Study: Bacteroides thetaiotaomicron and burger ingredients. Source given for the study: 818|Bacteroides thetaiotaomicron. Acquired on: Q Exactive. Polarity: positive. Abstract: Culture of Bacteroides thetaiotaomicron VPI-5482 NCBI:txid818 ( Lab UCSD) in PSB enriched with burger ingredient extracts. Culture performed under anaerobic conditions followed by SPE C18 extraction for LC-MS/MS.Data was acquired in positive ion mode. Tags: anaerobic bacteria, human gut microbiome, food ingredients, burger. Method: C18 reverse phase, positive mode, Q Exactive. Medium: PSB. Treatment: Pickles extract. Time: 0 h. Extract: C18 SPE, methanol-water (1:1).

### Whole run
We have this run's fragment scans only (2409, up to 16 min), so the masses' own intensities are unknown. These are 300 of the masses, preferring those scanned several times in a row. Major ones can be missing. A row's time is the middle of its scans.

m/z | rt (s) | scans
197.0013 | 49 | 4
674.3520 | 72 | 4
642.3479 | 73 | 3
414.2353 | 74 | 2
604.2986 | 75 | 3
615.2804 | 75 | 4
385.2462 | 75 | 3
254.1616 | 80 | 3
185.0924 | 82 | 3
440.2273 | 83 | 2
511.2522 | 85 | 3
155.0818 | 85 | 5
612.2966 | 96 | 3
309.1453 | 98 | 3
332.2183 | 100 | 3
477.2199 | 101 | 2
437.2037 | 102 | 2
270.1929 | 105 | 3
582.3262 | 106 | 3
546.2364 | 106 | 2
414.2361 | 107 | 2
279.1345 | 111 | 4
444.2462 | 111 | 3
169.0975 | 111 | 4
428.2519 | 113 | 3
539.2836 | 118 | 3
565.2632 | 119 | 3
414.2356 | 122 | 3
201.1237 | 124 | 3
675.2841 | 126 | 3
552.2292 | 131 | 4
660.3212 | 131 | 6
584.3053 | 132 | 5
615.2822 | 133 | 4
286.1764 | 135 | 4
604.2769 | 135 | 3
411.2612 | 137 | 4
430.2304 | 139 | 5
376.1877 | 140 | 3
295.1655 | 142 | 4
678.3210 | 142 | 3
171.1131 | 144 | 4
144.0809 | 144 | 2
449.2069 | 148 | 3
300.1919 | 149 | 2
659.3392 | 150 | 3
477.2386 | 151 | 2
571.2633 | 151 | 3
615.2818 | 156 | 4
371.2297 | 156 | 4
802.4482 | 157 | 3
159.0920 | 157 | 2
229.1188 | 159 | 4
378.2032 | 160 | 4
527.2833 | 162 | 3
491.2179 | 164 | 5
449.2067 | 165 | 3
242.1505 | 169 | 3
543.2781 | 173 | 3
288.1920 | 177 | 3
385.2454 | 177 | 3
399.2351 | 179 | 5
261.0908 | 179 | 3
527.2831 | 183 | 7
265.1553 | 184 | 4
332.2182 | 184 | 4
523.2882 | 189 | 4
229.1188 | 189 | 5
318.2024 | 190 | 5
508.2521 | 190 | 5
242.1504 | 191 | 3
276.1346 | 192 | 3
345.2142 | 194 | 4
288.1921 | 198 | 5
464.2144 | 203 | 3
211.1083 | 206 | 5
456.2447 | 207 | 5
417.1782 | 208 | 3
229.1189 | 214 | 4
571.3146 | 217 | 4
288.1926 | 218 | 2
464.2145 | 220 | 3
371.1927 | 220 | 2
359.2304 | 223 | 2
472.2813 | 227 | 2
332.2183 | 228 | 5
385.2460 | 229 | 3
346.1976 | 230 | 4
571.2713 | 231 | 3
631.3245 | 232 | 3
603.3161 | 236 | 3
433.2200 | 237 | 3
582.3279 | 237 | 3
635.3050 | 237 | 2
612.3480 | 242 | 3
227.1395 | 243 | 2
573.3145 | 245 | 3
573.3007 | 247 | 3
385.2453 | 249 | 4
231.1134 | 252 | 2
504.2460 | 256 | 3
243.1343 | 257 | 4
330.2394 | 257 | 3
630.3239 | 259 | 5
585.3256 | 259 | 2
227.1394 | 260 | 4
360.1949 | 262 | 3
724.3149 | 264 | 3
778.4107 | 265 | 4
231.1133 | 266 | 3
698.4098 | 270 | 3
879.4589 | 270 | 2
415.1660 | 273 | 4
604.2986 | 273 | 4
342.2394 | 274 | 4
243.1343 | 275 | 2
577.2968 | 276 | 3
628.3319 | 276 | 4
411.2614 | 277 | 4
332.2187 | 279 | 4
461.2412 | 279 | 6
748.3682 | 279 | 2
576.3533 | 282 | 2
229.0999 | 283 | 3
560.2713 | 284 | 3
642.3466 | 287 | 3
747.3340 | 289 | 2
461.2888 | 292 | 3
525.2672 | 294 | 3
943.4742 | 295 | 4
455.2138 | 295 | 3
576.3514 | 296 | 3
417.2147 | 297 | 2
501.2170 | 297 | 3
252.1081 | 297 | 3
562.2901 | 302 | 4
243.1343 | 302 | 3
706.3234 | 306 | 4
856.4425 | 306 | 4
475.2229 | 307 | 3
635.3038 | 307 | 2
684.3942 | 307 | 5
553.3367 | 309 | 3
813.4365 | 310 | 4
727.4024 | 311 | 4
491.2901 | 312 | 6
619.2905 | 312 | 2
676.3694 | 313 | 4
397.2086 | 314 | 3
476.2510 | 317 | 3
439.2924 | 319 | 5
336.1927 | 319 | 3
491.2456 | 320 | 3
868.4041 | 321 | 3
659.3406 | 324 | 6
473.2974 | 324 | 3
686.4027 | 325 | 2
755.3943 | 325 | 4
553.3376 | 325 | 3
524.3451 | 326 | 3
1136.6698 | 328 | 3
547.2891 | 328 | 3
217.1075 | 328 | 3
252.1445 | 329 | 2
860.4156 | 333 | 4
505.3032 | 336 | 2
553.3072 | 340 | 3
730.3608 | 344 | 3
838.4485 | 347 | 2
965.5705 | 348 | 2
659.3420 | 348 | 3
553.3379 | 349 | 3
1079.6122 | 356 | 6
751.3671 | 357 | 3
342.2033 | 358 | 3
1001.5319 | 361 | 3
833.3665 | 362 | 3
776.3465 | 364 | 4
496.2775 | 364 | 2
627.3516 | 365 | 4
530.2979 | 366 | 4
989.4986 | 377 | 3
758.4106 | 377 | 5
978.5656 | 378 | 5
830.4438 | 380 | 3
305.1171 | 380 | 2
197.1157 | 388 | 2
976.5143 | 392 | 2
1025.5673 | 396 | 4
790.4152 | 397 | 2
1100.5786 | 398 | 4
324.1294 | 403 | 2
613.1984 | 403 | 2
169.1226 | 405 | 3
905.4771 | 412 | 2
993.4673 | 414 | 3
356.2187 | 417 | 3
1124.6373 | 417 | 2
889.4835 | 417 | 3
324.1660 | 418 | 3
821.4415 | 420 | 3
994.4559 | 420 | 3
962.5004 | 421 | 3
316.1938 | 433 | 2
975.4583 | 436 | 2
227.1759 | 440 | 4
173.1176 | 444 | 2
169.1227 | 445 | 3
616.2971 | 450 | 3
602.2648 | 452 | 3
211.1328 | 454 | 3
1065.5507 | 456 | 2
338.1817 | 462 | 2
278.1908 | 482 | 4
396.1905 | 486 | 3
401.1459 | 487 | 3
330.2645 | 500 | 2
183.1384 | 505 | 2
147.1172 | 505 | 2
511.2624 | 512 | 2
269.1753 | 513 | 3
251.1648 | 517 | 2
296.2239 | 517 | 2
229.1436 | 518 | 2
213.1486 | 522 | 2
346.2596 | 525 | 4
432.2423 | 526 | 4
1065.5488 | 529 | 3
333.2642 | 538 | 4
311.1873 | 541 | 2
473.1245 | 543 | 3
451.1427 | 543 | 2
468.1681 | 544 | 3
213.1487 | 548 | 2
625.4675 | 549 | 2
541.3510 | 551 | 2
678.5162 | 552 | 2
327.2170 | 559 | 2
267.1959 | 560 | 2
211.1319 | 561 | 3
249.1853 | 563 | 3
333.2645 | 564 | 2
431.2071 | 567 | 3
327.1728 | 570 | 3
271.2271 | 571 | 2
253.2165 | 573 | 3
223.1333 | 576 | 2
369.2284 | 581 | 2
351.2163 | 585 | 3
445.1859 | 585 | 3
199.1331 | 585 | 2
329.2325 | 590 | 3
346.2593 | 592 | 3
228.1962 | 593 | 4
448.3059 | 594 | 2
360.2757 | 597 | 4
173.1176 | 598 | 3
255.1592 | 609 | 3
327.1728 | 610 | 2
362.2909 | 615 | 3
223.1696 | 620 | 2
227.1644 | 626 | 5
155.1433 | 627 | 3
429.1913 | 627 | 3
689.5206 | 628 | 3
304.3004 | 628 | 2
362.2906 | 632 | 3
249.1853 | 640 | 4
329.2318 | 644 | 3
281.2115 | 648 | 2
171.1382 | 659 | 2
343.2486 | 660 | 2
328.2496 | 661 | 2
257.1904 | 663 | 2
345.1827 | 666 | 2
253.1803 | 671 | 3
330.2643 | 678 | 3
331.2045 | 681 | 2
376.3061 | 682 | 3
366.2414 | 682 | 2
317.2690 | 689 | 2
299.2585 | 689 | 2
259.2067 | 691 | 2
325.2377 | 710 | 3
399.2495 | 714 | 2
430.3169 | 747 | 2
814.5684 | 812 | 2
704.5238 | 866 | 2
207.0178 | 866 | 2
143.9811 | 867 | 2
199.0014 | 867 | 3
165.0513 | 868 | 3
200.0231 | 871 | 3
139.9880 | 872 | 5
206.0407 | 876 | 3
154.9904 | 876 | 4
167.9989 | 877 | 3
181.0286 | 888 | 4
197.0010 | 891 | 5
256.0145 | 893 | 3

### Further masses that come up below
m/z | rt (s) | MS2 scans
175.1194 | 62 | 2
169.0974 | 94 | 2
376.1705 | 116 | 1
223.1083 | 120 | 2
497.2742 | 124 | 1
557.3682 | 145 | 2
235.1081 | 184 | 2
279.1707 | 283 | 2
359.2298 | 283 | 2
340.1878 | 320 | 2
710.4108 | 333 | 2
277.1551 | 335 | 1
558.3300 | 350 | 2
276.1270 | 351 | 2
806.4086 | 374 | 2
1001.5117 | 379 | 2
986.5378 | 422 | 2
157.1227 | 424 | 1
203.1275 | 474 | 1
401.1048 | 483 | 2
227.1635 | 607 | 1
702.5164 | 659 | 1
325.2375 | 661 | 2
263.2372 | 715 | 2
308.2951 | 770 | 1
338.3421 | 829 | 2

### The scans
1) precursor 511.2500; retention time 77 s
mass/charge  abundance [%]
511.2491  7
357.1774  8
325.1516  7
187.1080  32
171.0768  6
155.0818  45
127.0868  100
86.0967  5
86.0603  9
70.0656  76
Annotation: Tentatively CC(NC(=O)C1CCCN1C(=O)CNC(=O)C1CC(O)CN1C(=O)C1CCCN1C(=O)CN)C(=O)O or a related isomer (C22H34N6O8, [M+H]+). Likely class: Polypeptides.
Peaks: 70.0656 C4H8N+; 86.0603 C4H8NO+; 86.0967 C5H12N+; 127.0868 C6H11N2O+; 155.0818 C7H11N2O2+; 171.0768 C7H11N2O3+; 187.1080 C8H15N2O3+; 325.1516 C14H21N4O5+; 357.1774 C15H25N4O6+; 511.2491 C22H35N6O8+ precursor

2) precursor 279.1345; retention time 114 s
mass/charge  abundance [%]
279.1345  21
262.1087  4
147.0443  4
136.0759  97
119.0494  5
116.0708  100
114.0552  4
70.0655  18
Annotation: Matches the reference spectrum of tyrosyl-proline. Formula C14H18N2O4, ion [M+H]+, structure NC(Cc1ccc(O)cc1)C(=O)N1CCCC1C(=O)O. (Organic acids and derivatives > Carboxylic acids and derivatives).
Peaks: 70.0655 C4H8N+ pyrrolinium (proline/pyrrolidine immonium); 114.0552 C5H8NO2+ from *N1CCCC1C(=O)O; 116.0708 C5H10NO2+ from *N1CCCC1C(=O)O; 119.0494 C8H7O+; 136.0759 C8H10NO+ tyrosine immonium; 147.0443 C9H7O2+; 262.1087 C14H16NO4+ (loss of NH3); 279.1345 C14H19N2O4+ precursor

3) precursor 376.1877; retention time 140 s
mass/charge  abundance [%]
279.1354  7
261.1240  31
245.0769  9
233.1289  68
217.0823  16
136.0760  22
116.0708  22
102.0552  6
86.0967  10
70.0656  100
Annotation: Tentatively Pro-Tyr-Pro, O=C(NC(Cc1ccc(O)cc1)C(=O)N1CCCC1C(=O)O)C1CCCN1 or a related isomer (C19H25N3O5, [M+H]+).
Peaks: 70.0656 C4H8N+; 86.0967 C5H12N+; 102.0552 C4H8NO2+; 116.0708 C5H10NO2+; 136.0760 C8H10NO+; 217.0823 C8H13N2O5+; 233.1289 C13H17N2O2+; 261.1240 C14H17N2O3+; 279.1354 C14H19N2O4+ (loss of C5H7NO)

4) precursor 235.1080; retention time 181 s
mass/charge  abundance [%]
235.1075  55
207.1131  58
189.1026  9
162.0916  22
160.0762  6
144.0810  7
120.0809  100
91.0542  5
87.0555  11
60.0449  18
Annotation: Tentatively CYCLO(-PHE-SER), O=C1NC(Cc2ccccc2)C(=O)NC1CO or a related isomer (C12H14N2O3, [M+H]+). Likely class: Carboxylic acids and derivatives.
Peaks: 60.0449 C2H6NO+; 87.0555 C3H7N2O+; 91.0542 C7H7+; 120.0809 C8H10N+; 144.0810 C10H10N+ (loss of C2H5NO3); 160.0762 C10H10NO+ (loss of C2H5NO2); 162.0916 C10H12NO+ (loss of C2H3NO2); 189.1026 C11H13N2O+ (loss of CH2O2); 207.1131 C11H15N2O2+ (loss of CO); 235.1075 C12H15N2O3+ precursor

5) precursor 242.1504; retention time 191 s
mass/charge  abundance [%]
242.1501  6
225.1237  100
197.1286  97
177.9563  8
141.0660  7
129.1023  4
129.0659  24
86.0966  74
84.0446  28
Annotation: Tentatively CC(C)CC1NC(=O)C(CCC(N)=O)NC1=O or a related isomer (C11H19N3O3, [M+H]+). Likely class: Carboxylic acids and derivatives.
Peaks: 84.0446 C4H6NO+; 86.0966 C5H12N+; 129.0659 C5H9N2O2+; 141.0660 C6H9N2O2+; 197.1286 C10H17N2O2+ (loss of CH3NO); 225.1237 C11H17N2O3+ (loss of NH3); 242.1501 C11H20N3O3+ precursor

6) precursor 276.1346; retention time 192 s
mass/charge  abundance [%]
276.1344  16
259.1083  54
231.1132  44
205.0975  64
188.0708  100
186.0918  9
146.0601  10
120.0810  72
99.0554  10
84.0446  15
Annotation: Tentatively Alanyl-tryptophan, CC(N)C(=O)NC(Cc1c[nH]c2ccccc12)C(=O)O or a related isomer (C14H17N3O3, [M+H]+).
Peaks: 84.0446 C4H6NO+; 99.0554 C4H7N2O+; 120.0810 C8H10N+; 146.0601 C9H8NO+; 186.0918 C12H12NO+ (loss of C2H6N2O2); 188.0708 C11H10NO2+ (loss of C3H8N2O); 205.0975 C11H13N2O2+ (loss of C3H5NO); 231.1132 C13H15N2O2+ (loss of CH3NO); 259.1083 C14H15N2O3+ (loss of NH3); 276.1344 C14H18N3O3+ precursor

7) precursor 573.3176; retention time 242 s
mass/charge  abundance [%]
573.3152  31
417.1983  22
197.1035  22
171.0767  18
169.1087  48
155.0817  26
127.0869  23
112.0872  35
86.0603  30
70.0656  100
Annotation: Tentatively NC(N)=NCCCC(N)C(=O)NCC(=O)N1CCCC1C(=O)NC(Cc1ccccc1)C(=O)N1CCCC1C(=O)O or a related isomer (C27H40N8O6, [M+H]+).
Candidates for C27H40N8O6 [M+H]+, with the chance of each: NC(N)=NCCCC(N)C(=O)NCC(=O)N1CCCC1C(=O)NC(Cc1ccccc1)C(=O)N1CCCC1C(=O)O (0.42); something else (0.58)
Peaks: 70.0656 C4H8N+; 86.0603 C4H8NO+; 112.0872 C5H10N3+; 127.0869 C6H11N2O+; 155.0817 C7H11N2O2+; 169.1087 C7H13N4O+; 171.0767 C7H11N2O3+; 197.1035 C8H13N4O2+; 573.3152 C27H41N8O6+ precursor

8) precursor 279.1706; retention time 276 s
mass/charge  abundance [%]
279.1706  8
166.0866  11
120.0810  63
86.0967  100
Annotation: Tentatively H-Leu-Phe-OH, CC(C)CC(N)C(=O)NC(Cc1ccccc1)C(=O)O or a related isomer (C15H22N2O3, [M+H]+). Likely class: Carboxylic acids and derivatives.
Peaks: 86.0967 C5H12N+; 120.0810 C8H10N+; 166.0866 C9H12NO2+; 279.1706 C15H23N2O3+ precursor

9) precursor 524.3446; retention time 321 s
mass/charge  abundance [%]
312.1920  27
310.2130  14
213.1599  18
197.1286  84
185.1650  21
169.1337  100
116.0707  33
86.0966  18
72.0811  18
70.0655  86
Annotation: Tentatively CC(C)CC(NC(=O)C(N)C(C)C)C(=O)N1CCCC1C(=O)NC(C(=O)N1CCCC1C(=O)O)C(C)C or a related isomer (C26H45N5O6, [M+H]+).
Peaks: 70.0655 C4H8N+; 72.0811 C4H10N+; 86.0966 C5H12N+; 116.0707 C5H10NO2+; 169.1337 C9H17N2O+; 185.1650 C10H21N2O+; 197.1286 C10H17N2O2+; 213.1599 C11H21N2O2+; 310.2130 C16H28N3O3+; 312.1920 C15H26N3O4+

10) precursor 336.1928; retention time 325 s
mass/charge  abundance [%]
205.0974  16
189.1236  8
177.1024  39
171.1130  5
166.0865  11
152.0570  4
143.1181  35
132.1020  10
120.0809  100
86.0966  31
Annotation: Tentatively Gly-Leu-Phe, CC(C)CC(NC(=O)CN)C(=O)NC(Cc1ccccc1)C(=O)O or a related isomer (C17H25N3O4, [M+H]+).
Candidates for C17H25N3O4 [M+H]+, with the chance of each: Gly-Leu-Phe, CC(C)CC(NC(=O)CN)C(=O)NC(Cc1ccccc1)C(=O)O (0.29); Gly-Phe-Leu, CC(C)CC(NC(=O)C(Cc1ccccc1)NC(=O)CN)C(=O)O (0.05); Gly-Phe-Ile, CCC(C)C(NC(=O)C(Cc1ccccc1)NC(=O)CN)C(=O)O (0.05); Gly-Ile-Phe, CCC(C)C(NC(=O)CN)C(=O)NC(Cc1ccccc1)C(=O)O (0.05); something else (0.56)
Peaks: 86.0966 C5H12N+; 120.0809 C8H10N+; 132.1020 C6H14NO2+; 143.1181 C7H15N2O+; 166.0865 C9H12NO2+; 171.1130 C8H15N2O2+; 177.1024 C10H13N2O+; 189.1236 C8H17N2O3+; 205.0974 C11H13N2O2+

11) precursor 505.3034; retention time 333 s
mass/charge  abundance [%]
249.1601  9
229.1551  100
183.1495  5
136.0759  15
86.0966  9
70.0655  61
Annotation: Tentatively CCC(C)C(NC(=O)C1CCCN1C(=O)C(NC(=O)C(N)Cc1ccc(O)cc1)C(C)CC)C(=O)O or a related isomer (C26H40N4O6, [M+H]+).
Peaks: 70.0655 C4H8N+; 86.0966 C5H12N+; 136.0759 C8H10NO+; 183.1495 C10H19N2O+; 229.1551 C11H21N2O3+; 249.1601 C14H21N2O2+

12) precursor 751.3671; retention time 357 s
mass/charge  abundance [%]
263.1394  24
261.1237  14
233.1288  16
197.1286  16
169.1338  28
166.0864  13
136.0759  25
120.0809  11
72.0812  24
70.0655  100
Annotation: Tentatively CC(C)C(NC(=O)C1CCCN1C(=O)C(N)Cc1ccc(O)cc1)C(=O)NC(CCC(=O)O)C(=O)N1CCCC1C(=O)NC(Cc1ccccc1)C(=O)O or a related isomer (C38H50N6O10, [M+H]+). Likely class: Carboxylic acids and derivatives.
Peaks: 70.0655 C4H8N+; 72.0812 C4H10N+; 120.0809 C8H10N+; 136.0759 C8H10NO+; 166.0864 C9H12NO2+; 169.1338 C9H17N2O+; 197.1286 C10H17N2O2+; 233.1288 C13H17N2O2+; 261.1237 C14H17N2O3+; 263.1394 C14H19N2O3+

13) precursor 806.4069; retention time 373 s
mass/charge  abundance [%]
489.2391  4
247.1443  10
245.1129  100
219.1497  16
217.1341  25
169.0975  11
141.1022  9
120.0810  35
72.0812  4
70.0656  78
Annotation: [M+H]+ of C41H55N7O10; probably CC(NC(=O)C(NC(=O)C(N)Cc1ccccc1)C(C)C)C(=O)N1CCCC1C(=O)NC(Cc1ccccc1)C(=O)N1CCCC1C(=O)NC(CCC(=O)O)C(=O)O or a near isomer. Likely class: Carboxylic acids and derivatives.
Peaks: 70.0656 C4H8N+; 72.0812 C4H10N+; 120.0810 C8H10N+; 141.1022 C7H13N2O+; 169.0975 C8H13N2O2+; 217.1341 C13H17N2O+; 219.1497 C13H19N2O+; 245.1129 C10H17N2O5+; 247.1443 C14H19N2O2+; 489.2391 C29H33N2O5+

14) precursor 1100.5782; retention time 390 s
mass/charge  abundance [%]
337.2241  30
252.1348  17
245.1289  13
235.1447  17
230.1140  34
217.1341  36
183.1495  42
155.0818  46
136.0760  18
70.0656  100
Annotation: Tentatively CCC(C)C(NC(=O)C1CCCN1C(=O)CNC(=O)C1CCCN1C(=O)C(Cc1ccccc1)NC(=O)C1CCCN1C(=O)C(Cc1ccc(O)cc1)NC(=O)C(N)C(C)C)C(=O)N1CCCC1C(=O)NC(CC(N)=O)C(=O)O or a related isomer (C55H77N11O13, [M+H]+). Likely class: Carboxylic acids and derivatives.
Peaks: 70.0656 C4H8N+; 136.0760 C8H10NO+; 155.0818 C7H11N2O2+; 183.1495 C10H19N2O+; 217.1341 C13H17N2O+; 230.1140 C9H16N3O4+; 235.1447 C13H19N2O2+; 245.1289 C14H17N2O2+; 252.1348 C12H18N3O3+; 337.2241 C17H29N4O3+

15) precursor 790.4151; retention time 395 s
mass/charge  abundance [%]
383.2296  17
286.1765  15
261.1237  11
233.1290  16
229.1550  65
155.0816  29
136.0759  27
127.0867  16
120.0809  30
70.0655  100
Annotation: Tentatively CCC(C)C(NC(=O)C1CCCN1C(=O)CNC(=O)C1CCCN1C(=O)C(Cc1ccccc1)NC(=O)C1CCCN1C(=O)C(N)Cc1ccc(O)cc1)C(=O)O or a related isomer (C41H55N7O9, [M+H]+).
Peaks: 70.0655 C4H8N+; 120.0809 C8H10N+; 127.0867 C6H11N2O+; 136.0759 C8H10NO+; 155.0816 C7H11N2O2+; 229.1550 C11H21N2O3+; 233.1290 C13H17N2O2+; 261.1237 C14H17N2O3+; 286.1765 C13H24N3O4+

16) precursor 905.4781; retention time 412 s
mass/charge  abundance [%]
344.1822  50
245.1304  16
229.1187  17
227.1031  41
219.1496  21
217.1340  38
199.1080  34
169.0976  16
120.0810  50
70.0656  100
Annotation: [M+H]+ of C46H64N8O11; probably CC(NC(=O)C(NC(=O)C(N)Cc1ccccc1)C(C)C)C(=O)N1CCCC1C(=O)NC(Cc1ccccc1)C(=O)N1CCCC1C(=O)NC(CCC(=O)O)C(=O)NC(C(=O)O)C(C)C or a near isomer. Likely class: Carboxylic acids and derivatives.
Peaks: 70.0656 C4H8N+; 120.0810 C8H10N+; 169.0976 C8H13N2O2+; 199.1080 C9H15N2O3+; 217.1340 C13H17N2O+; 219.1496 C13H19N2O+; 227.1031 C10H15N2O4+; 229.1187 C10H17N2O4+; 344.1822 C15H26N3O6+

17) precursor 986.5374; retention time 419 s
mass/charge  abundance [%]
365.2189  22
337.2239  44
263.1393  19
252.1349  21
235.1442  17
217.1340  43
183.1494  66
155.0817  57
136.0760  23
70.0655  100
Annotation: Tentatively CCC(C)C(NC(=O)C1CCCN1C(=O)CNC(=O)C1CCCN1C(=O)C(Cc1ccccc1)NC(=O)C1CCCN1C(=O)C(Cc1ccc(O)cc1)NC(=O)C(N)C(C)C)C(=O)N1CCCC1C(=O)O or a related isomer (C51H71N9O11, [M+H]+).
Candidates for C51H71N9O11 [M+H]+, with the chance of each: CCC(C)C(NC(=O)C1CCCN1C(=O)CNC(=O)C1CCCN1C(=O)C(Cc1ccccc1)NC(=O)C1CCCN1C(=O)C(Cc1ccc(O)cc1)NC(=O)C(N)C(C)C)C(=O)N1CCCC1C(=O)O (0.35); something else (0.65)
Peaks: 70.0655 C4H8N+; 136.0760 C8H10NO+; 155.0817 C7H11N2O2+; 183.1494 C10H19N2O+; 217.1340 C13H17N2O+; 235.1442 C13H19N2O2+; 252.1349 C12H18N3O3+; 263.1393 C14H19N2O3+; 337.2239 C17H29N4O3+

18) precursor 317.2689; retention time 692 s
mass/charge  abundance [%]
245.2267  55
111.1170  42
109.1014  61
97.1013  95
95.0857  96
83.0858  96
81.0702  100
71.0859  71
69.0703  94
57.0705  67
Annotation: Level 3: C18H36O4 | [M+H]+ | 9,10-Dihydroxystearic acid or isomer | CCCCCCCCC(O)C(O)CCCCCCCC(=O)O The spectrum does not place double bonds or branches. (Lipids and lipid-like molecules > Fatty Acyls).
Peaks: 57.0705 C4H9+; 69.0703 C5H9+; 71.0859 C5H11+; 81.0702 C6H9+; 83.0858 C6H11+; 95.0857 C7H11+; 97.1013 C7H13+; 109.1014 C8H13+

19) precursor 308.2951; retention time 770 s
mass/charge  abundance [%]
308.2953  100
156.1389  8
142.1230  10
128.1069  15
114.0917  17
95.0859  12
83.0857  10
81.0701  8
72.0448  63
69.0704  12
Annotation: A weak lead: FA 18:2 amide of dimethylamine, C20H37NO, [M+H]+.
Peaks: 69.0704 C5H9+; 72.0448 C3H6NO+; 81.0701 C6H9+; 83.0857 C6H11+; 95.0859 C7H11+; 114.0917 C6H12NO+; 128.1069 C7H14NO+; 142.1230 C8H16NO+; 156.1389 C9H18NO+; 308.2953 C20H38NO+ precursor

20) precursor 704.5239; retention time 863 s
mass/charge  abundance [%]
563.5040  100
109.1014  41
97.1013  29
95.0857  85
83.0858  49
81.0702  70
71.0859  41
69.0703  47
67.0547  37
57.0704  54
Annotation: PE 33:1, C38H74NO8P, [M+H]+; phosphatidylethanolamine by its class-specific fragments.
Peaks: 57.0704 C4H9+; 67.0547 C5H7+; 69.0703 C5H9+; 71.0859 C5H11+; 81.0702 C6H9+; 83.0858 C6H11+; 95.0857 C7H11+; 97.1013 C7H13+; 109.1014 C8H13+; 563.5040 C36H67O4+

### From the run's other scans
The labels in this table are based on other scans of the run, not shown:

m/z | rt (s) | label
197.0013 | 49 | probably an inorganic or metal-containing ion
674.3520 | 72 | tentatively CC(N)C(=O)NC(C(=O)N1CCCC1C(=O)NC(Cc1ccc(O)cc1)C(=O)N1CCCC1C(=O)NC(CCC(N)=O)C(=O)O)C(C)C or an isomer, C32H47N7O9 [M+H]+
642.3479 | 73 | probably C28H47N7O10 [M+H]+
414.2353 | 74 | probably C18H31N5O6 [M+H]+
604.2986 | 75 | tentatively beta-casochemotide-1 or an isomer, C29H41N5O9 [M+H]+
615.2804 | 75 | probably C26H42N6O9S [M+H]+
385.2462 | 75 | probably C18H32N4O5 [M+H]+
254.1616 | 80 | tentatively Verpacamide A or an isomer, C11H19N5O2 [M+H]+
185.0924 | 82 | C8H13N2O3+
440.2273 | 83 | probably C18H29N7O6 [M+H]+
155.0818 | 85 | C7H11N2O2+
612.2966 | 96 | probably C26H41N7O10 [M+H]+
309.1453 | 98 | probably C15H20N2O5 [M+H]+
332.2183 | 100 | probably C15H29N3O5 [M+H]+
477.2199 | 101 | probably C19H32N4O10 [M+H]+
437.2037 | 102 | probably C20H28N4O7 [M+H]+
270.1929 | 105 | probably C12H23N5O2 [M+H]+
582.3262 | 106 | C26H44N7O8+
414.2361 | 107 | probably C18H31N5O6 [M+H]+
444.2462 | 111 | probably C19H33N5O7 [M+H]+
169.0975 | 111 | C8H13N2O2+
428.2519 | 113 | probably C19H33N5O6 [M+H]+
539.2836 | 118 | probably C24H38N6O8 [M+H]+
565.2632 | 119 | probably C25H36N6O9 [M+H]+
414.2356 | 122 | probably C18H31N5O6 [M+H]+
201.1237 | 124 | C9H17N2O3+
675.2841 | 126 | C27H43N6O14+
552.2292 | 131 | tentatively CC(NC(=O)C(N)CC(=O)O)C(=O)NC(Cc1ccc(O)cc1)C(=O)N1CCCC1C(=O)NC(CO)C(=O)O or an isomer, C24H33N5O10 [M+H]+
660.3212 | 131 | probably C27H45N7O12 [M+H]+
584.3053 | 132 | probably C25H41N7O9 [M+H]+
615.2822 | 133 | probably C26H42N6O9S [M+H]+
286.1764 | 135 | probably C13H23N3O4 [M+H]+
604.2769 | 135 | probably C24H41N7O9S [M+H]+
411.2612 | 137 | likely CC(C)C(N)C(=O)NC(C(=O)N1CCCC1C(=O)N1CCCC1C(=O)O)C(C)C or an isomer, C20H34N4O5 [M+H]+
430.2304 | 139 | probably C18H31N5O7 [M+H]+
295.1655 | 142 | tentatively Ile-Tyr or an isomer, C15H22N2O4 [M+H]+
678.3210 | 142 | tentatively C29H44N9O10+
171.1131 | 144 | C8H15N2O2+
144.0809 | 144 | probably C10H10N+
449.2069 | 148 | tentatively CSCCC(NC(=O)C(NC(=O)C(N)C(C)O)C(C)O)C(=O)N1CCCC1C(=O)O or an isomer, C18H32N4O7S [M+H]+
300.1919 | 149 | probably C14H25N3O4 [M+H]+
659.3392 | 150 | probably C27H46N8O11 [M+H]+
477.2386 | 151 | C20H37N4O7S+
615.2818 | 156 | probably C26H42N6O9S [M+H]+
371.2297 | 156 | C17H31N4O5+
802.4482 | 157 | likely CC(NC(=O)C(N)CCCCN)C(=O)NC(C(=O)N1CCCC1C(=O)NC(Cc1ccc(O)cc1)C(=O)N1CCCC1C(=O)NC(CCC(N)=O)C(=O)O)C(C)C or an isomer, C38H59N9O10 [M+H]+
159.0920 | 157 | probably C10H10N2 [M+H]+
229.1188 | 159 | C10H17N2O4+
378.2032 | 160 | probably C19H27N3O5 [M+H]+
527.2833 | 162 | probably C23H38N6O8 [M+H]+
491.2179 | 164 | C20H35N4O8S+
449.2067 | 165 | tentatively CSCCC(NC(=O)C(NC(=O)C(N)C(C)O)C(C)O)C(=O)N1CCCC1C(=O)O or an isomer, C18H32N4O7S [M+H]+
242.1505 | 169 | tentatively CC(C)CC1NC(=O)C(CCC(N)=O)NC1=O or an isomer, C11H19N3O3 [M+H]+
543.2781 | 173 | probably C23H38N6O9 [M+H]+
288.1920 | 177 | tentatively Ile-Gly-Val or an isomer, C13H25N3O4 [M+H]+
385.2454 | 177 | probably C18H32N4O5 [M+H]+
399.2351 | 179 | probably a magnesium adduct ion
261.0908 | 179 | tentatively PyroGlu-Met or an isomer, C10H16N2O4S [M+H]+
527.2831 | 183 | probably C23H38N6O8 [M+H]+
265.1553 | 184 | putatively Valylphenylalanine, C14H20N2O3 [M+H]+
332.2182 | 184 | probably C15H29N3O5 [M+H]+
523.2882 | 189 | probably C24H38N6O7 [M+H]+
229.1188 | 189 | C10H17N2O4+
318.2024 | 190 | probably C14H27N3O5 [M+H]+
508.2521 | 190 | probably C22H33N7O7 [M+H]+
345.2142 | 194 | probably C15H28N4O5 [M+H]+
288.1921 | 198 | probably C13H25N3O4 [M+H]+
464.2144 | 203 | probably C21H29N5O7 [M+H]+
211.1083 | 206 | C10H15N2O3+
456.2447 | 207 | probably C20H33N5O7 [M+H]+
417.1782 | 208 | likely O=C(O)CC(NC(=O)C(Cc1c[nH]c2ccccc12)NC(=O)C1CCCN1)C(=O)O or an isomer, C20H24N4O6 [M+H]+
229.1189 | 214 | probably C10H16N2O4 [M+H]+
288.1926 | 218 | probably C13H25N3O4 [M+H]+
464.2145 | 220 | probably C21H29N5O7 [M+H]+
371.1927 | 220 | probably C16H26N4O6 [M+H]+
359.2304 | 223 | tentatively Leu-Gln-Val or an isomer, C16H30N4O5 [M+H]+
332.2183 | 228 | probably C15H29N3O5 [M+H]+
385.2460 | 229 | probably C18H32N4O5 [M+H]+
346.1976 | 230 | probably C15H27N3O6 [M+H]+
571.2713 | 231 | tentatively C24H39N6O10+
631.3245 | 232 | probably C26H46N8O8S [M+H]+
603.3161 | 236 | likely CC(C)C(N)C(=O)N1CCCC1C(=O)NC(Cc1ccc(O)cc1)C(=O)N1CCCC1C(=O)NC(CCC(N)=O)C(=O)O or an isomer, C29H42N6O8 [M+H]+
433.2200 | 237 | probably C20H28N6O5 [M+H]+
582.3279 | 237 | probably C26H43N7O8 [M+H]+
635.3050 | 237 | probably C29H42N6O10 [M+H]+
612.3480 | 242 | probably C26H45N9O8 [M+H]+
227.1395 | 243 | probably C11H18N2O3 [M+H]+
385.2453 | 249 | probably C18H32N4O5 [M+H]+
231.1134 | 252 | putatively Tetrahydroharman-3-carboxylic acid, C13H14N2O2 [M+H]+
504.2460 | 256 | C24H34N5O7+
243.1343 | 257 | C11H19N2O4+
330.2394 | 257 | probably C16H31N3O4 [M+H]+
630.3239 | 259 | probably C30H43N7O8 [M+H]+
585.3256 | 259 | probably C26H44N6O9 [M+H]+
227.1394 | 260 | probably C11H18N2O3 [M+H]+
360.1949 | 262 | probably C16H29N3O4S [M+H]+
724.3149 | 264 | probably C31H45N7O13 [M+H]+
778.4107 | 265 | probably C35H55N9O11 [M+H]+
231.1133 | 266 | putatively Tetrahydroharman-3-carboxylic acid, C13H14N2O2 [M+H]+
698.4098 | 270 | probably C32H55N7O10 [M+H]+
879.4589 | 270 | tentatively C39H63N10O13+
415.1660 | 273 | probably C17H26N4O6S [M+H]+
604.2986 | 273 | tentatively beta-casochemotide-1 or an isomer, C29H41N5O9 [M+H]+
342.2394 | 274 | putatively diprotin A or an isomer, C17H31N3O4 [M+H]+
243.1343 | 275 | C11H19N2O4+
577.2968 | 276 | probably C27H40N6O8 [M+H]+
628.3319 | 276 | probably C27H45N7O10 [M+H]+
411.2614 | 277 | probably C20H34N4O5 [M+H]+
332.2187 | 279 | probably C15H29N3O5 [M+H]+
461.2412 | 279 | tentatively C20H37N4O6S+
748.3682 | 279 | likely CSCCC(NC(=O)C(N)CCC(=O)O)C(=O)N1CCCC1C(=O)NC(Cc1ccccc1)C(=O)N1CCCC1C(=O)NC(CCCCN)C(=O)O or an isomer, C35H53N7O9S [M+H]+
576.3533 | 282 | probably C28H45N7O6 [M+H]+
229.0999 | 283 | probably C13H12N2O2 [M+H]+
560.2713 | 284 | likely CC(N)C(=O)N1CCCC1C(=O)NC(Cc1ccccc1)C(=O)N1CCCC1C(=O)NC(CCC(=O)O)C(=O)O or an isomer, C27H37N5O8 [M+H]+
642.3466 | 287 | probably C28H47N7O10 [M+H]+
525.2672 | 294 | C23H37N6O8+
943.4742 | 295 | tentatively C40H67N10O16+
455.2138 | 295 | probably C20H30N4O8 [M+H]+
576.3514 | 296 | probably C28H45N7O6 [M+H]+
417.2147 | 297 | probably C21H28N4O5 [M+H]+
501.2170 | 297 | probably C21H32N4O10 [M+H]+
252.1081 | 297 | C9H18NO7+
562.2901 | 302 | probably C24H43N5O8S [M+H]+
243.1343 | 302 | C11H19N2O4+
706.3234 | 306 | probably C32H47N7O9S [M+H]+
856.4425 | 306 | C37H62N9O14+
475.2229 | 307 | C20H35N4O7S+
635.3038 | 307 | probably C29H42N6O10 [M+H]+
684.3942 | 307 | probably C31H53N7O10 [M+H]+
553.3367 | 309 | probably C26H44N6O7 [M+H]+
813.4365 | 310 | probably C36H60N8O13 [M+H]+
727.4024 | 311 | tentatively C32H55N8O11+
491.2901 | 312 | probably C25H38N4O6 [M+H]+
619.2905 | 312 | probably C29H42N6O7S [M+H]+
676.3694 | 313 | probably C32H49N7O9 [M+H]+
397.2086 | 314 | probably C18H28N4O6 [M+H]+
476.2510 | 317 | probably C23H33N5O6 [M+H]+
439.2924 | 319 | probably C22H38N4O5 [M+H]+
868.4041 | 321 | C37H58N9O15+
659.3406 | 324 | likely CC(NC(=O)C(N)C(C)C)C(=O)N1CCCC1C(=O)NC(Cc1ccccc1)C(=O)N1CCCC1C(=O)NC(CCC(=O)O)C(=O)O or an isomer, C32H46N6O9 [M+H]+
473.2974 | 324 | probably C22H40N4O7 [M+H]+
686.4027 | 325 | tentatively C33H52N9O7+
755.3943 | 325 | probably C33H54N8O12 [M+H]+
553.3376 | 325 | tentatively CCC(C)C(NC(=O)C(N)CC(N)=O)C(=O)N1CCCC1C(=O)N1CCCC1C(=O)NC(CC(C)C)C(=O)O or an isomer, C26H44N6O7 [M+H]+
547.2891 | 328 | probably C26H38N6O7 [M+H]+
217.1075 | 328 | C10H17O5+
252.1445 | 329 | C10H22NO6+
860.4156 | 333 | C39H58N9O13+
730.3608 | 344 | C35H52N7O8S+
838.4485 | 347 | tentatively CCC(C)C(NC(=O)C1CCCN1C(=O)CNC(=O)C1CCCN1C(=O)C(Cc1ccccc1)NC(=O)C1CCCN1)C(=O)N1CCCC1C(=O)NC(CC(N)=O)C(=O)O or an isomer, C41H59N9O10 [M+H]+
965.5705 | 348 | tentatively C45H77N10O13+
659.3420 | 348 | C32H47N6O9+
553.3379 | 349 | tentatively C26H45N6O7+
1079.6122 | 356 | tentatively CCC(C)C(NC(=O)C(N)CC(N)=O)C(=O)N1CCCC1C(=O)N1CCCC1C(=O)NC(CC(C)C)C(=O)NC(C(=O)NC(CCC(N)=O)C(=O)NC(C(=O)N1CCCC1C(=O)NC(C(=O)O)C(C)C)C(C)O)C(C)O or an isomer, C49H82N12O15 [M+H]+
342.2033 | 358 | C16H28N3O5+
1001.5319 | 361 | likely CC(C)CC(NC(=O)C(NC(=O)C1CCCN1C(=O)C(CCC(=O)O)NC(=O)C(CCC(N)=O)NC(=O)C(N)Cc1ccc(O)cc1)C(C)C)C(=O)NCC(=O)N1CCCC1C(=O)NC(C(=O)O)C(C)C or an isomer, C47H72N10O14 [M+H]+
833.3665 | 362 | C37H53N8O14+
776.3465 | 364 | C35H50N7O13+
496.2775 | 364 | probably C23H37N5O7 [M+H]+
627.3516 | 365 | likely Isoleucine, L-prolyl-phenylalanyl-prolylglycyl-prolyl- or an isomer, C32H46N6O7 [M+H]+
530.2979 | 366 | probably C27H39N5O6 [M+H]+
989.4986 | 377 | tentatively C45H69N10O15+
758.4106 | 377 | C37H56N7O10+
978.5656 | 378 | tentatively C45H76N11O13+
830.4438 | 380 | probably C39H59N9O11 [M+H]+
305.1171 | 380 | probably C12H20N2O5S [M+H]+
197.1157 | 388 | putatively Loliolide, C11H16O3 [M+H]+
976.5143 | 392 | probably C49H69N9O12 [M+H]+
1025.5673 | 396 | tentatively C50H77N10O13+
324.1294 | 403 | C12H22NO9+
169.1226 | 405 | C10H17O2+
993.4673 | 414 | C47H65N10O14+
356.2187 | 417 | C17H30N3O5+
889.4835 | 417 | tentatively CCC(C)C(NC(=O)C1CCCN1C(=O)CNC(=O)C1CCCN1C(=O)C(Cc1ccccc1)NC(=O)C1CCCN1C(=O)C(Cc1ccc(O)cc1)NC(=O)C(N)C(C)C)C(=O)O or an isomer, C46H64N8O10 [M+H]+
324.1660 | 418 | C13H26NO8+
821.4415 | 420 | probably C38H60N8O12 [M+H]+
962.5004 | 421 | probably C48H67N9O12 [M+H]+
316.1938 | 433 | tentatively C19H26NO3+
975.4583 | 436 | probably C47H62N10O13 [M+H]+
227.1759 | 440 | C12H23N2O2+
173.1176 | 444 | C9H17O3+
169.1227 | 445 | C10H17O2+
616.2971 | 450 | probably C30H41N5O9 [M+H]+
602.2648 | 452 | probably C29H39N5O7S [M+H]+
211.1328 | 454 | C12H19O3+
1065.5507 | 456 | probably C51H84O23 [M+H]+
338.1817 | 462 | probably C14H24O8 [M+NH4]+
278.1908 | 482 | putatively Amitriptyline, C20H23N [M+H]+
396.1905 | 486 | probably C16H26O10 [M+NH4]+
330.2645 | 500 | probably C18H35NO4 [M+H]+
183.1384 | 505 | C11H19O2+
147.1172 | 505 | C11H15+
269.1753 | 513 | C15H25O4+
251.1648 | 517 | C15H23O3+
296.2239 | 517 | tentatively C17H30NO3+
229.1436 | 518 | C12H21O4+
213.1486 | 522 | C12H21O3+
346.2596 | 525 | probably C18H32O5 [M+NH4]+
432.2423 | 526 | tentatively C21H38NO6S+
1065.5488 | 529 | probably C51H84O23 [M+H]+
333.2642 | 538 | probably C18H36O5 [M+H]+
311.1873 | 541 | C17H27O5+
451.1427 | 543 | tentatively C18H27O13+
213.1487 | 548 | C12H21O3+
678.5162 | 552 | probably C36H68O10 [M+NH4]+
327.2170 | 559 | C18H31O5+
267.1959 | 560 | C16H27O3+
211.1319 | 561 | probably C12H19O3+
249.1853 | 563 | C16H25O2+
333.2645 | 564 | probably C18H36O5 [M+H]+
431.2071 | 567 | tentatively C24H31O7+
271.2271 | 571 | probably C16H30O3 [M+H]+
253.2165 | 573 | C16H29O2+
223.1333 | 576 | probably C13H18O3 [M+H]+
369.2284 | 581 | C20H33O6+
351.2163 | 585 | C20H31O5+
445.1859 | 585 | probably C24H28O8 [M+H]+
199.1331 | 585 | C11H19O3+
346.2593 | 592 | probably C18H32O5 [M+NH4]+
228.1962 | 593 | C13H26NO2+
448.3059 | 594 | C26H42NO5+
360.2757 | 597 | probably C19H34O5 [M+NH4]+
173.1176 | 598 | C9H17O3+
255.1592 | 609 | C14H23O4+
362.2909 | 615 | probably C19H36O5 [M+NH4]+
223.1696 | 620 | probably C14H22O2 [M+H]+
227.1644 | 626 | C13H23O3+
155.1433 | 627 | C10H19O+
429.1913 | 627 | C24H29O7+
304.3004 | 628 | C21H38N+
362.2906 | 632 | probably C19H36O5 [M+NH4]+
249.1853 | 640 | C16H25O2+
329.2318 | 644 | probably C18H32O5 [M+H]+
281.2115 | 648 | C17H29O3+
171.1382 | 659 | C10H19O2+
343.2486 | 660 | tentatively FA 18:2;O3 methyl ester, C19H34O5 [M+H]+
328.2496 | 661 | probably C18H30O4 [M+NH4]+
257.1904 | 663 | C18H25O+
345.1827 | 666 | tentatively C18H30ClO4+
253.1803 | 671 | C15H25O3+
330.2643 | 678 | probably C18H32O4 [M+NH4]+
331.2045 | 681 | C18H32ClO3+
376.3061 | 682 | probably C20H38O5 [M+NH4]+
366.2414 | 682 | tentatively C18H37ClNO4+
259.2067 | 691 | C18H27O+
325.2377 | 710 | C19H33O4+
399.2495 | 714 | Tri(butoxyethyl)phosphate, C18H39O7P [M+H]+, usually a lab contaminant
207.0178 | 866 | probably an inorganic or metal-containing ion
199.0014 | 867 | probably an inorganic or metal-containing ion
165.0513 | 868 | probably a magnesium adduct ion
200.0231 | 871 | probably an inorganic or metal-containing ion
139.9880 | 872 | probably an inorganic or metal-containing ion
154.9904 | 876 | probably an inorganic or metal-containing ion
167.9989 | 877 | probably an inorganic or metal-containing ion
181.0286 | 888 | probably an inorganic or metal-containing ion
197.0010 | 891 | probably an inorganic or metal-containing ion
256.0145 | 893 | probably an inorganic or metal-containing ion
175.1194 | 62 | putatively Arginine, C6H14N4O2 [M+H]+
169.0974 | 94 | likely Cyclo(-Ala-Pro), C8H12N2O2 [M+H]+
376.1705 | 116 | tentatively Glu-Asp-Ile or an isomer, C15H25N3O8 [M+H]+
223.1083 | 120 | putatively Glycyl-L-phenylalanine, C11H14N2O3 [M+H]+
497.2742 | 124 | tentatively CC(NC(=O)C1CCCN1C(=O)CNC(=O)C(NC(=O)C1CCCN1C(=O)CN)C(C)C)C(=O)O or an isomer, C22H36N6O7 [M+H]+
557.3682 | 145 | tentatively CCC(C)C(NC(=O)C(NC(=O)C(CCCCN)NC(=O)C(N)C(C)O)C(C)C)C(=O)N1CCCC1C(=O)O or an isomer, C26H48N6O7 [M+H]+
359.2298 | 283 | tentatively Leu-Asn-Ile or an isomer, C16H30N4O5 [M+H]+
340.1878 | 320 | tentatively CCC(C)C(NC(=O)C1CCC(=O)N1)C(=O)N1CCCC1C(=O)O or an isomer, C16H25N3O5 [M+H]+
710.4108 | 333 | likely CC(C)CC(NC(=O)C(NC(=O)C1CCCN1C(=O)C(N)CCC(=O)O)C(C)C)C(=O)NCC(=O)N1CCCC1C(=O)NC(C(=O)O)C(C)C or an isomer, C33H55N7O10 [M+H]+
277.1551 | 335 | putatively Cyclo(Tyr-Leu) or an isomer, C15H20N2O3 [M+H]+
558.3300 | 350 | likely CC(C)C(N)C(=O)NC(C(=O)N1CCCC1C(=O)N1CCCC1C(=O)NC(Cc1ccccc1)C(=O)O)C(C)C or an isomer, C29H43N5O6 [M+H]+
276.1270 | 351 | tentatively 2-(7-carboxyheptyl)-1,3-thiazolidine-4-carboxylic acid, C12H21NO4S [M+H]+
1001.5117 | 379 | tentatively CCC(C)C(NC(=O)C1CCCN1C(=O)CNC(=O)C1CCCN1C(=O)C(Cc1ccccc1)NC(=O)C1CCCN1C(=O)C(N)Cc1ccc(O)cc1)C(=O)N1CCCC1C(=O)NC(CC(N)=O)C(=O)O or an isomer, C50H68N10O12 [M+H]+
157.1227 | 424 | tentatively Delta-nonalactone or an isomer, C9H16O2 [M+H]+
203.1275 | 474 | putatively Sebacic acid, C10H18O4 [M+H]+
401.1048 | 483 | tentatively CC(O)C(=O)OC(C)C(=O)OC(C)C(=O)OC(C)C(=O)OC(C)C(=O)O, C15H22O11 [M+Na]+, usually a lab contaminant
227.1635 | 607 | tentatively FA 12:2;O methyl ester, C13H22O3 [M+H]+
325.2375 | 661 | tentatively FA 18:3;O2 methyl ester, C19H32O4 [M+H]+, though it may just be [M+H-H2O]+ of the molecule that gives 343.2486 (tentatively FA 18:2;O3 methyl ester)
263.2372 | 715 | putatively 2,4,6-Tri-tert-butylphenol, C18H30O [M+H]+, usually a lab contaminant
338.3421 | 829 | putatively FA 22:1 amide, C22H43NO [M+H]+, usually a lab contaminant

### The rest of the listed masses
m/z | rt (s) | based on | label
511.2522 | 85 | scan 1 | tentatively CC(NC(=O)C1CCCN1C(=O)CNC(=O)C1CC(O)CN1C(=O)C1CCCN1C(=O)CN)C(=O)O or an isomer, C22H34N6O8 [M+H]+
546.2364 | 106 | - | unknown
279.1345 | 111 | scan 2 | putatively tyrosyl-proline, C14H18N2O4 [M+H]+
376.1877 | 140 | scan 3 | tentatively Pro-Tyr-Pro or an isomer, C19H25N3O5 [M+H]+
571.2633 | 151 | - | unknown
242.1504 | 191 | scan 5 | tentatively CC(C)CC1NC(=O)C(CCC(N)=O)NC1=O or an isomer, C11H19N3O3 [M+H]+
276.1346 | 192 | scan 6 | tentatively Alanyl-tryptophan or an isomer, C14H17N3O3 [M+H]+
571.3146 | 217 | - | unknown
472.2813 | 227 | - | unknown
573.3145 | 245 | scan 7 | tentatively NC(N)=NCCCC(N)C(=O)NCC(=O)N1CCCC1C(=O)NC(Cc1ccccc1)C(=O)N1CCCC1C(=O)O or an isomer, C27H40N8O6 [M+H]+
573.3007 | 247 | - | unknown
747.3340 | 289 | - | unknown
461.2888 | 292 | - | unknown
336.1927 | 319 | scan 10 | tentatively Gly-Leu-Phe or an isomer, C17H25N3O4 [M+H]+
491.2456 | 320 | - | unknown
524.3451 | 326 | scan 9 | tentatively CC(C)CC(NC(=O)C(N)C(C)C)C(=O)N1CCCC1C(=O)NC(C(=O)N1CCCC1C(=O)O)C(C)C or an isomer, C26H45N5O6 [M+H]+
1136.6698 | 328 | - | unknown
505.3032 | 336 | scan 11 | tentatively CCC(C)C(NC(=O)C1CCCN1C(=O)C(NC(=O)C(N)Cc1ccc(O)cc1)C(C)CC)C(=O)O or an isomer, C26H40N4O6 [M+H]+
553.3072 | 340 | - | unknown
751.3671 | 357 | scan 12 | tentatively CC(C)C(NC(=O)C1CCCN1C(=O)C(N)Cc1ccc(O)cc1)C(=O)NC(CCC(=O)O)C(=O)N1CCCC1C(=O)NC(Cc1ccccc1)C(=O)O or an isomer, C38H50N6O10 [M+H]+
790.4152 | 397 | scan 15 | tentatively CCC(C)C(NC(=O)C1CCCN1C(=O)CNC(=O)C1CCCN1C(=O)C(Cc1ccccc1)NC(=O)C1CCCN1C(=O)C(N)Cc1ccc(O)cc1)C(=O)O or an isomer, C41H55N7O9 [M+H]+
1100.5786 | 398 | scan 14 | tentatively CCC(C)C(NC(=O)C1CCCN1C(=O)CNC(=O)C1CCCN1C(=O)C(Cc1ccccc1)NC(=O)C1CCCN1C(=O)C(Cc1ccc(O)cc1)NC(=O)C(N)C(C)C)C(=O)N1CCCC1C(=O)NC(CC(N)=O)C(=O)O or an isomer, C55H77N11O13 [M+H]+
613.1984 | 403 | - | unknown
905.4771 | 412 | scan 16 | likely CC(NC(=O)C(NC(=O)C(N)Cc1ccccc1)C(C)C)C(=O)N1CCCC1C(=O)NC(Cc1ccccc1)C(=O)N1CCCC1C(=O)NC(CCC(=O)O)C(=O)NC(C(=O)O)C(C)C or an isomer, C46H64N8O11 [M+H]+
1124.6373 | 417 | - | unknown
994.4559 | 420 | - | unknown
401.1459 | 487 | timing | probably [M+Na]+ of the molecule that gives 396.1905 (C16H26O10)
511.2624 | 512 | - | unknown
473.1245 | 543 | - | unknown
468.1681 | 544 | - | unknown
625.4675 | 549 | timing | probably [M+H-2H2O]+ of the molecule that gives 678.5162 (C36H68O10)
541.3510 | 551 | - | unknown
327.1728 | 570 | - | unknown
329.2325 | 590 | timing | probably [M+H]+ of the molecule that gives 346.2593 (C18H32O5)
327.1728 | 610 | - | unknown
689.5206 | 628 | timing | probably [2M+H]+ of the molecule that gives 362.2906 (C19H36O5)
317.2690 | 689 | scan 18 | tentatively 9,10-Dihydroxystearic acid or an isomer, C18H36O4 [M+H]+
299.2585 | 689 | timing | probably [M+H-H2O]+ of the molecule that gives 317.2690 (tentatively 9,10-Dihydroxystearic acid or an isomer)
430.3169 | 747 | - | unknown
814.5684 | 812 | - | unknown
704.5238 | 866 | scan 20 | PE 33:1, C38H74NO8P [M+H]+
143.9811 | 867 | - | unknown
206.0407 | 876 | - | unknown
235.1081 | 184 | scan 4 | tentatively CYCLO(-PHE-SER) or an isomer, C12H14N2O3 [M+H]+
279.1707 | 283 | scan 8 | tentatively H-Leu-Phe-OH or an isomer, C15H22N2O3 [M+H]+
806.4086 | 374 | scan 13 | likely CC(NC(=O)C(NC(=O)C(N)Cc1ccccc1)C(C)C)C(=O)N1CCCC1C(=O)NC(Cc1ccccc1)C(=O)N1CCCC1C(=O)NC(CCC(=O)O)C(=O)O or an isomer, C41H55N7O10 [M+H]+
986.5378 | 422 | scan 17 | tentatively CCC(C)C(NC(=O)C1CCCN1C(=O)CNC(=O)C1CCCN1C(=O)C(Cc1ccccc1)NC(=O)C1CCCN1C(=O)C(Cc1ccc(O)cc1)NC(=O)C(N)C(C)C)C(=O)N1CCCC1C(=O)O or an isomer, C51H71N9O11 [M+H]+
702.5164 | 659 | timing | probably [2M+NH4]+ of the molecule that gives 343.2486 (tentatively FA 18:2;O3 methyl ester)
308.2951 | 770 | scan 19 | tentatively FA 18:2 amide of dimethylamine, C20H37NO [M+H]+

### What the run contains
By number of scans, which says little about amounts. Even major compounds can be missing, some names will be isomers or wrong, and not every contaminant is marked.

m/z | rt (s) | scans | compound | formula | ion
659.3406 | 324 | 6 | likely CC(NC(=O)C(N)C(C)C)C(=O)N1CCCC1C(=O)NC(Cc1ccccc1)C(=O)N1CCCC1C(=O)NC(CCC(=O)O)C(=O)O or an isomer | C32H46N6O9 | [M+H]+
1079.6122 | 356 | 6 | tentatively CCC(C)C(NC(=O)C(N)CC(N)=O)C(=O)N1CCCC1C(=O)N1CCCC1C(=O)NC(CC(C)C)C(=O)NC(C(=O)NC(CCC(N)=O)C(=O)NC(C(=O)N1CCCC1C(=O)NC(C(=O)O)C(C)C)C(C)O)C(C)O or an isomer | C49H82N12O15 | [M+H]+
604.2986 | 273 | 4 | tentatively beta-casochemotide-1 or an isomer | C29H41N5O9 | [M+H]+
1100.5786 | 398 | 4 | tentatively CCC(C)C(NC(=O)C1CCCN1C(=O)CNC(=O)C1CCCN1C(=O)C(Cc1ccccc1)NC(=O)C1CCCN1C(=O)C(Cc1ccc(O)cc1)NC(=O)C(N)C(C)C)C(=O)N1CCCC1C(=O)NC(CC(N)=O)C(=O)O or an isomer | C55H77N11O13 | [M+H]+
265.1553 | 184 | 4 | putatively Valylphenylalanine | C14H20N2O3 | [M+H]+
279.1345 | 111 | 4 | putatively tyrosyl-proline | C14H18N2O4 | [M+H]+
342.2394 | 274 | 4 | putatively diprotin A or an isomer | C17H31N3O4 | [M+H]+
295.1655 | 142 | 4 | tentatively Ile-Tyr or an isomer | C15H22N2O4 | [M+H]+
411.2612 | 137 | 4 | likely CC(C)C(N)C(=O)NC(C(=O)N1CCCC1C(=O)N1CCCC1C(=O)O)C(C)C or an isomer | C20H34N4O5 | [M+H]+
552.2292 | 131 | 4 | tentatively CC(NC(=O)C(N)CC(=O)O)C(=O)NC(Cc1ccc(O)cc1)C(=O)N1CCCC1C(=O)NC(CO)C(=O)O or an isomer | C24H33N5O10 | [M+H]+
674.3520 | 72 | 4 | tentatively CC(N)C(=O)NC(C(=O)N1CCCC1C(=O)NC(Cc1ccc(O)cc1)C(=O)N1CCCC1C(=O)NC(CCC(N)=O)C(=O)O)C(C)C or an isomer | C32H47N7O9 | [M+H]+
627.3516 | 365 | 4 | likely Isoleucine, L-prolyl-phenylalanyl-prolylglycyl-prolyl- or an isomer | C32H46N6O7 | [M+H]+
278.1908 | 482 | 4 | putatively Amitriptyline | C20H23N | [M+H]+
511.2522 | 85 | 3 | tentatively CC(NC(=O)C1CCCN1C(=O)CNC(=O)C1CC(O)CN1C(=O)C1CCCN1C(=O)CN)C(=O)O or an isomer | C22H34N6O8 | [M+H]+
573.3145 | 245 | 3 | tentatively NC(N)=NCCCC(N)C(=O)NCC(=O)N1CCCC1C(=O)NC(Cc1ccccc1)C(=O)N1CCCC1C(=O)O or an isomer | C27H40N8O6 | [M+H]+
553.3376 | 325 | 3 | tentatively CCC(C)C(NC(=O)C(N)CC(N)=O)C(=O)N1CCCC1C(=O)N1CCCC1C(=O)NC(CC(C)C)C(=O)O or an isomer | C26H44N6O7 | [M+H]+
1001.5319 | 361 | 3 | likely CC(C)CC(NC(=O)C(NC(=O)C1CCCN1C(=O)C(CCC(=O)O)NC(=O)C(CCC(N)=O)NC(=O)C(N)Cc1ccc(O)cc1)C(C)C)C(=O)NCC(=O)N1CCCC1C(=O)NC(C(=O)O)C(C)C or an isomer | C47H72N10O14 | [M+H]+
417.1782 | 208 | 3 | likely O=C(O)CC(NC(=O)C(Cc1c[nH]c2ccccc12)NC(=O)C1CCCN1)C(=O)O or an isomer | C20H24N4O6 | [M+H]+
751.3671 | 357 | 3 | tentatively CC(C)C(NC(=O)C1CCCN1C(=O)C(N)Cc1ccc(O)cc1)C(=O)NC(CCC(=O)O)C(=O)N1CCCC1C(=O)NC(Cc1ccccc1)C(=O)O or an isomer | C38H50N6O10 | [M+H]+
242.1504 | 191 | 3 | tentatively CC(C)CC1NC(=O)C(CCC(N)=O)NC1=O or an isomer | C11H19N3O3 | [M+H]+
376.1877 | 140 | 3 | tentatively Pro-Tyr-Pro or an isomer | C19H25N3O5 | [M+H]+
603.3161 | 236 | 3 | likely CC(C)C(N)C(=O)N1CCCC1C(=O)NC(Cc1ccc(O)cc1)C(=O)N1CCCC1C(=O)NC(CCC(N)=O)C(=O)O or an isomer | C29H42N6O8 | [M+H]+
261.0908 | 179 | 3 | tentatively PyroGlu-Met or an isomer | C10H16N2O4S | [M+H]+
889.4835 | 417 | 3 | tentatively CCC(C)C(NC(=O)C1CCCN1C(=O)CNC(=O)C1CCCN1C(=O)C(Cc1ccccc1)NC(=O)C1CCCN1C(=O)C(Cc1ccc(O)cc1)NC(=O)C(N)C(C)C)C(=O)O or an isomer | C46H64N8O10 | [M+H]+
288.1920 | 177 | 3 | tentatively Ile-Gly-Val or an isomer | C13H25N3O4 | [M+H]+
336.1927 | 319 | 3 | tentatively Gly-Leu-Phe or an isomer | C17H25N3O4 | [M+H]+
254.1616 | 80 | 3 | tentatively Verpacamide A or an isomer | C11H19N5O2 | [M+H]+
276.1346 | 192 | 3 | tentatively Alanyl-tryptophan or an isomer | C14H17N3O3 | [M+H]+
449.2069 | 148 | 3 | tentatively CSCCC(NC(=O)C(NC(=O)C(N)C(C)O)C(C)O)C(=O)N1CCCC1C(=O)O or an isomer | C18H32N4O7S | [M+H]+
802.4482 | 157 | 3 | likely CC(NC(=O)C(N)CCCCN)C(=O)NC(C(=O)N1CCCC1C(=O)NC(Cc1ccc(O)cc1)C(=O)N1CCCC1C(=O)NC(CCC(N)=O)C(=O)O)C(C)C or an isomer | C38H59N9O10 | [M+H]+
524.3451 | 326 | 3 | tentatively CC(C)CC(NC(=O)C(N)C(C)C)C(=O)N1CCCC1C(=O)NC(C(=O)N1CCCC1C(=O)O)C(C)C or an isomer | C26H45N5O6 | [M+H]+
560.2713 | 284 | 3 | likely CC(N)C(=O)N1CCCC1C(=O)NC(Cc1ccccc1)C(=O)N1CCCC1C(=O)NC(CCC(=O)O)C(=O)O or an isomer | C27H37N5O8 | [M+H]+
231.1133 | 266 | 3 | putatively Tetrahydroharman-3-carboxylic acid | C13H14N2O2 | [M+H]+
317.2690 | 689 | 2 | tentatively 9,10-Dihydroxystearic acid or an isomer | C18H36O4 | [M+H]+
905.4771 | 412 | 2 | likely CC(NC(=O)C(NC(=O)C(N)Cc1ccccc1)C(C)C)C(=O)N1CCCC1C(=O)NC(Cc1ccccc1)C(=O)N1CCCC1C(=O)NC(CCC(=O)O)C(=O)NC(C(=O)O)C(C)C or an isomer | C46H64N8O11 | [M+H]+
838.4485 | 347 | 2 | tentatively CCC(C)C(NC(=O)C1CCCN1C(=O)CNC(=O)C1CCCN1C(=O)C(Cc1ccccc1)NC(=O)C1CCCN1)C(=O)N1CCCC1C(=O)NC(CC(N)=O)C(=O)O or an isomer | C41H59N9O10 | [M+H]+
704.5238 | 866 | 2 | PE 33:1 | C38H74NO8P | [M+H]+
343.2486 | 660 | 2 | tentatively FA 18:2;O3 methyl ester | C19H34O5 | [M+H]+
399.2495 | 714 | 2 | Tri(butoxyethyl)phosphate, usually a lab contaminant | C18H39O7P | [M+H]+
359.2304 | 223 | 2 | tentatively Leu-Gln-Val or an isomer | C16H30N4O5 | [M+H]+
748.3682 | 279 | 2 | likely CSCCC(NC(=O)C(N)CCC(=O)O)C(=O)N1CCCC1C(=O)NC(Cc1ccccc1)C(=O)N1CCCC1C(=O)NC(CCCCN)C(=O)O or an isomer | C35H53N7O9S | [M+H]+
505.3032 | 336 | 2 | tentatively CCC(C)C(NC(=O)C1CCCN1C(=O)C(NC(=O)C(N)Cc1ccc(O)cc1)C(C)CC)C(=O)O or an isomer | C26H40N4O6 | [M+H]+
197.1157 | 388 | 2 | putatively Loliolide | C11H16O3 | [M+H]+
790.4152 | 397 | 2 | tentatively CCC(C)C(NC(=O)C1CCCN1C(=O)CNC(=O)C1CCCN1C(=O)C(Cc1ccccc1)NC(=O)C1CCCN1C(=O)C(N)Cc1ccc(O)cc1)C(=O)O or an isomer | C41H55N7O9 | [M+H]+
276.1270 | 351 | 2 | tentatively 2-(7-carboxyheptyl)-1,3-thiazolidine-4-carboxylic acid | C12H21NO4S | [M+H]+
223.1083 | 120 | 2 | putatively Glycyl-L-phenylalanine | C11H14N2O3 | [M+H]+
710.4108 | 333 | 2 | likely CC(C)CC(NC(=O)C(NC(=O)C1CCCN1C(=O)C(N)CCC(=O)O)C(C)C)C(=O)NCC(=O)N1CCCC1C(=O)NC(C(=O)O)C(C)C or an isomer | C33H55N7O10 | [M+H]+
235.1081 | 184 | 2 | tentatively CYCLO(-PHE-SER) or an isomer | C12H14N2O3 | [M+H]+
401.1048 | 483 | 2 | tentatively CC(O)C(=O)OC(C)C(=O)OC(C)C(=O)OC(C)C(=O)OC(C)C(=O)O, usually a lab contaminant | C15H22O11 | [M+Na]+
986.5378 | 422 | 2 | tentatively CCC(C)C(NC(=O)C1CCCN1C(=O)CNC(=O)C1CCCN1C(=O)C(Cc1ccccc1)NC(=O)C1CCCN1C(=O)C(Cc1ccc(O)cc1)NC(=O)C(N)C(C)C)C(=O)N1CCCC1C(=O)O or an isomer | C51H71N9O11 | [M+H]+
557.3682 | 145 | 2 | tentatively CCC(C)C(NC(=O)C(NC(=O)C(CCCCN)NC(=O)C(N)C(C)O)C(C)C)C(=O)N1CCCC1C(=O)O or an isomer | C26H48N6O7 | [M+H]+
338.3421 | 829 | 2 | putatively FA 22:1 amide, usually a lab contaminant | C22H43NO | [M+H]+
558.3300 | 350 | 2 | likely CC(C)C(N)C(=O)NC(C(=O)N1CCCC1C(=O)N1CCCC1C(=O)NC(Cc1ccccc1)C(=O)O)C(C)C or an isomer | C29H43N5O6 | [M+H]+
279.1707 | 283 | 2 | tentatively H-Leu-Phe-OH or an isomer | C15H22N2O3 | [M+H]+
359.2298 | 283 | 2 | tentatively Leu-Asn-Ile or an isomer | C16H30N4O5 | [M+H]+
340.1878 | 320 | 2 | tentatively CCC(C)C(NC(=O)C1CCC(=O)N1)C(=O)N1CCCC1C(=O)O or an isomer | C16H25N3O5 | [M+H]+
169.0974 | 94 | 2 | likely Cyclo(-Ala-Pro) | C8H12N2O2 | [M+H]+
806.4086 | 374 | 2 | likely CC(NC(=O)C(NC(=O)C(N)Cc1ccccc1)C(C)C)C(=O)N1CCCC1C(=O)NC(Cc1ccccc1)C(=O)N1CCCC1C(=O)NC(CCC(=O)O)C(=O)O or an isomer | C41H55N7O10 | [M+H]+
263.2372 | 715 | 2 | putatively 2,4,6-Tri-tert-butylphenol, usually a lab contaminant | C18H30O | [M+H]+
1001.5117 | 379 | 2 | tentatively CCC(C)C(NC(=O)C1CCCN1C(=O)CNC(=O)C1CCCN1C(=O)C(Cc1ccccc1)NC(=O)C1CCCN1C(=O)C(N)Cc1ccc(O)cc1)C(=O)N1CCCC1C(=O)NC(CC(N)=O)C(=O)O or an isomer | C50H68N10O12 | [M+H]+
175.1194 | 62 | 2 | putatively Arginine | C6H14N4O2 | [M+H]+
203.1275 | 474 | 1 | putatively Sebacic acid | C10H18O4 | [M+H]+
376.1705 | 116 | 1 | tentatively Glu-Asp-Ile or an isomer | C15H25N3O8 | [M+H]+
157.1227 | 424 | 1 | tentatively Delta-nonalactone or an isomer | C9H16O2 | [M+H]+
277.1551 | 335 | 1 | putatively Cyclo(Tyr-Leu) or an isomer | C15H20N2O3 | [M+H]+
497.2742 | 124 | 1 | tentatively CC(NC(=O)C1CCCN1C(=O)CNC(=O)C(NC(=O)C1CCCN1C(=O)CN)C(C)C)C(=O)O or an isomer | C22H36N6O7 | [M+H]+
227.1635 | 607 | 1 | tentatively FA 12:2;O methyl ester | C13H22O3 | [M+H]+
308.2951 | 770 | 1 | tentatively FA 18:2 amide of dimethylamine | C20H37NO | [M+H]+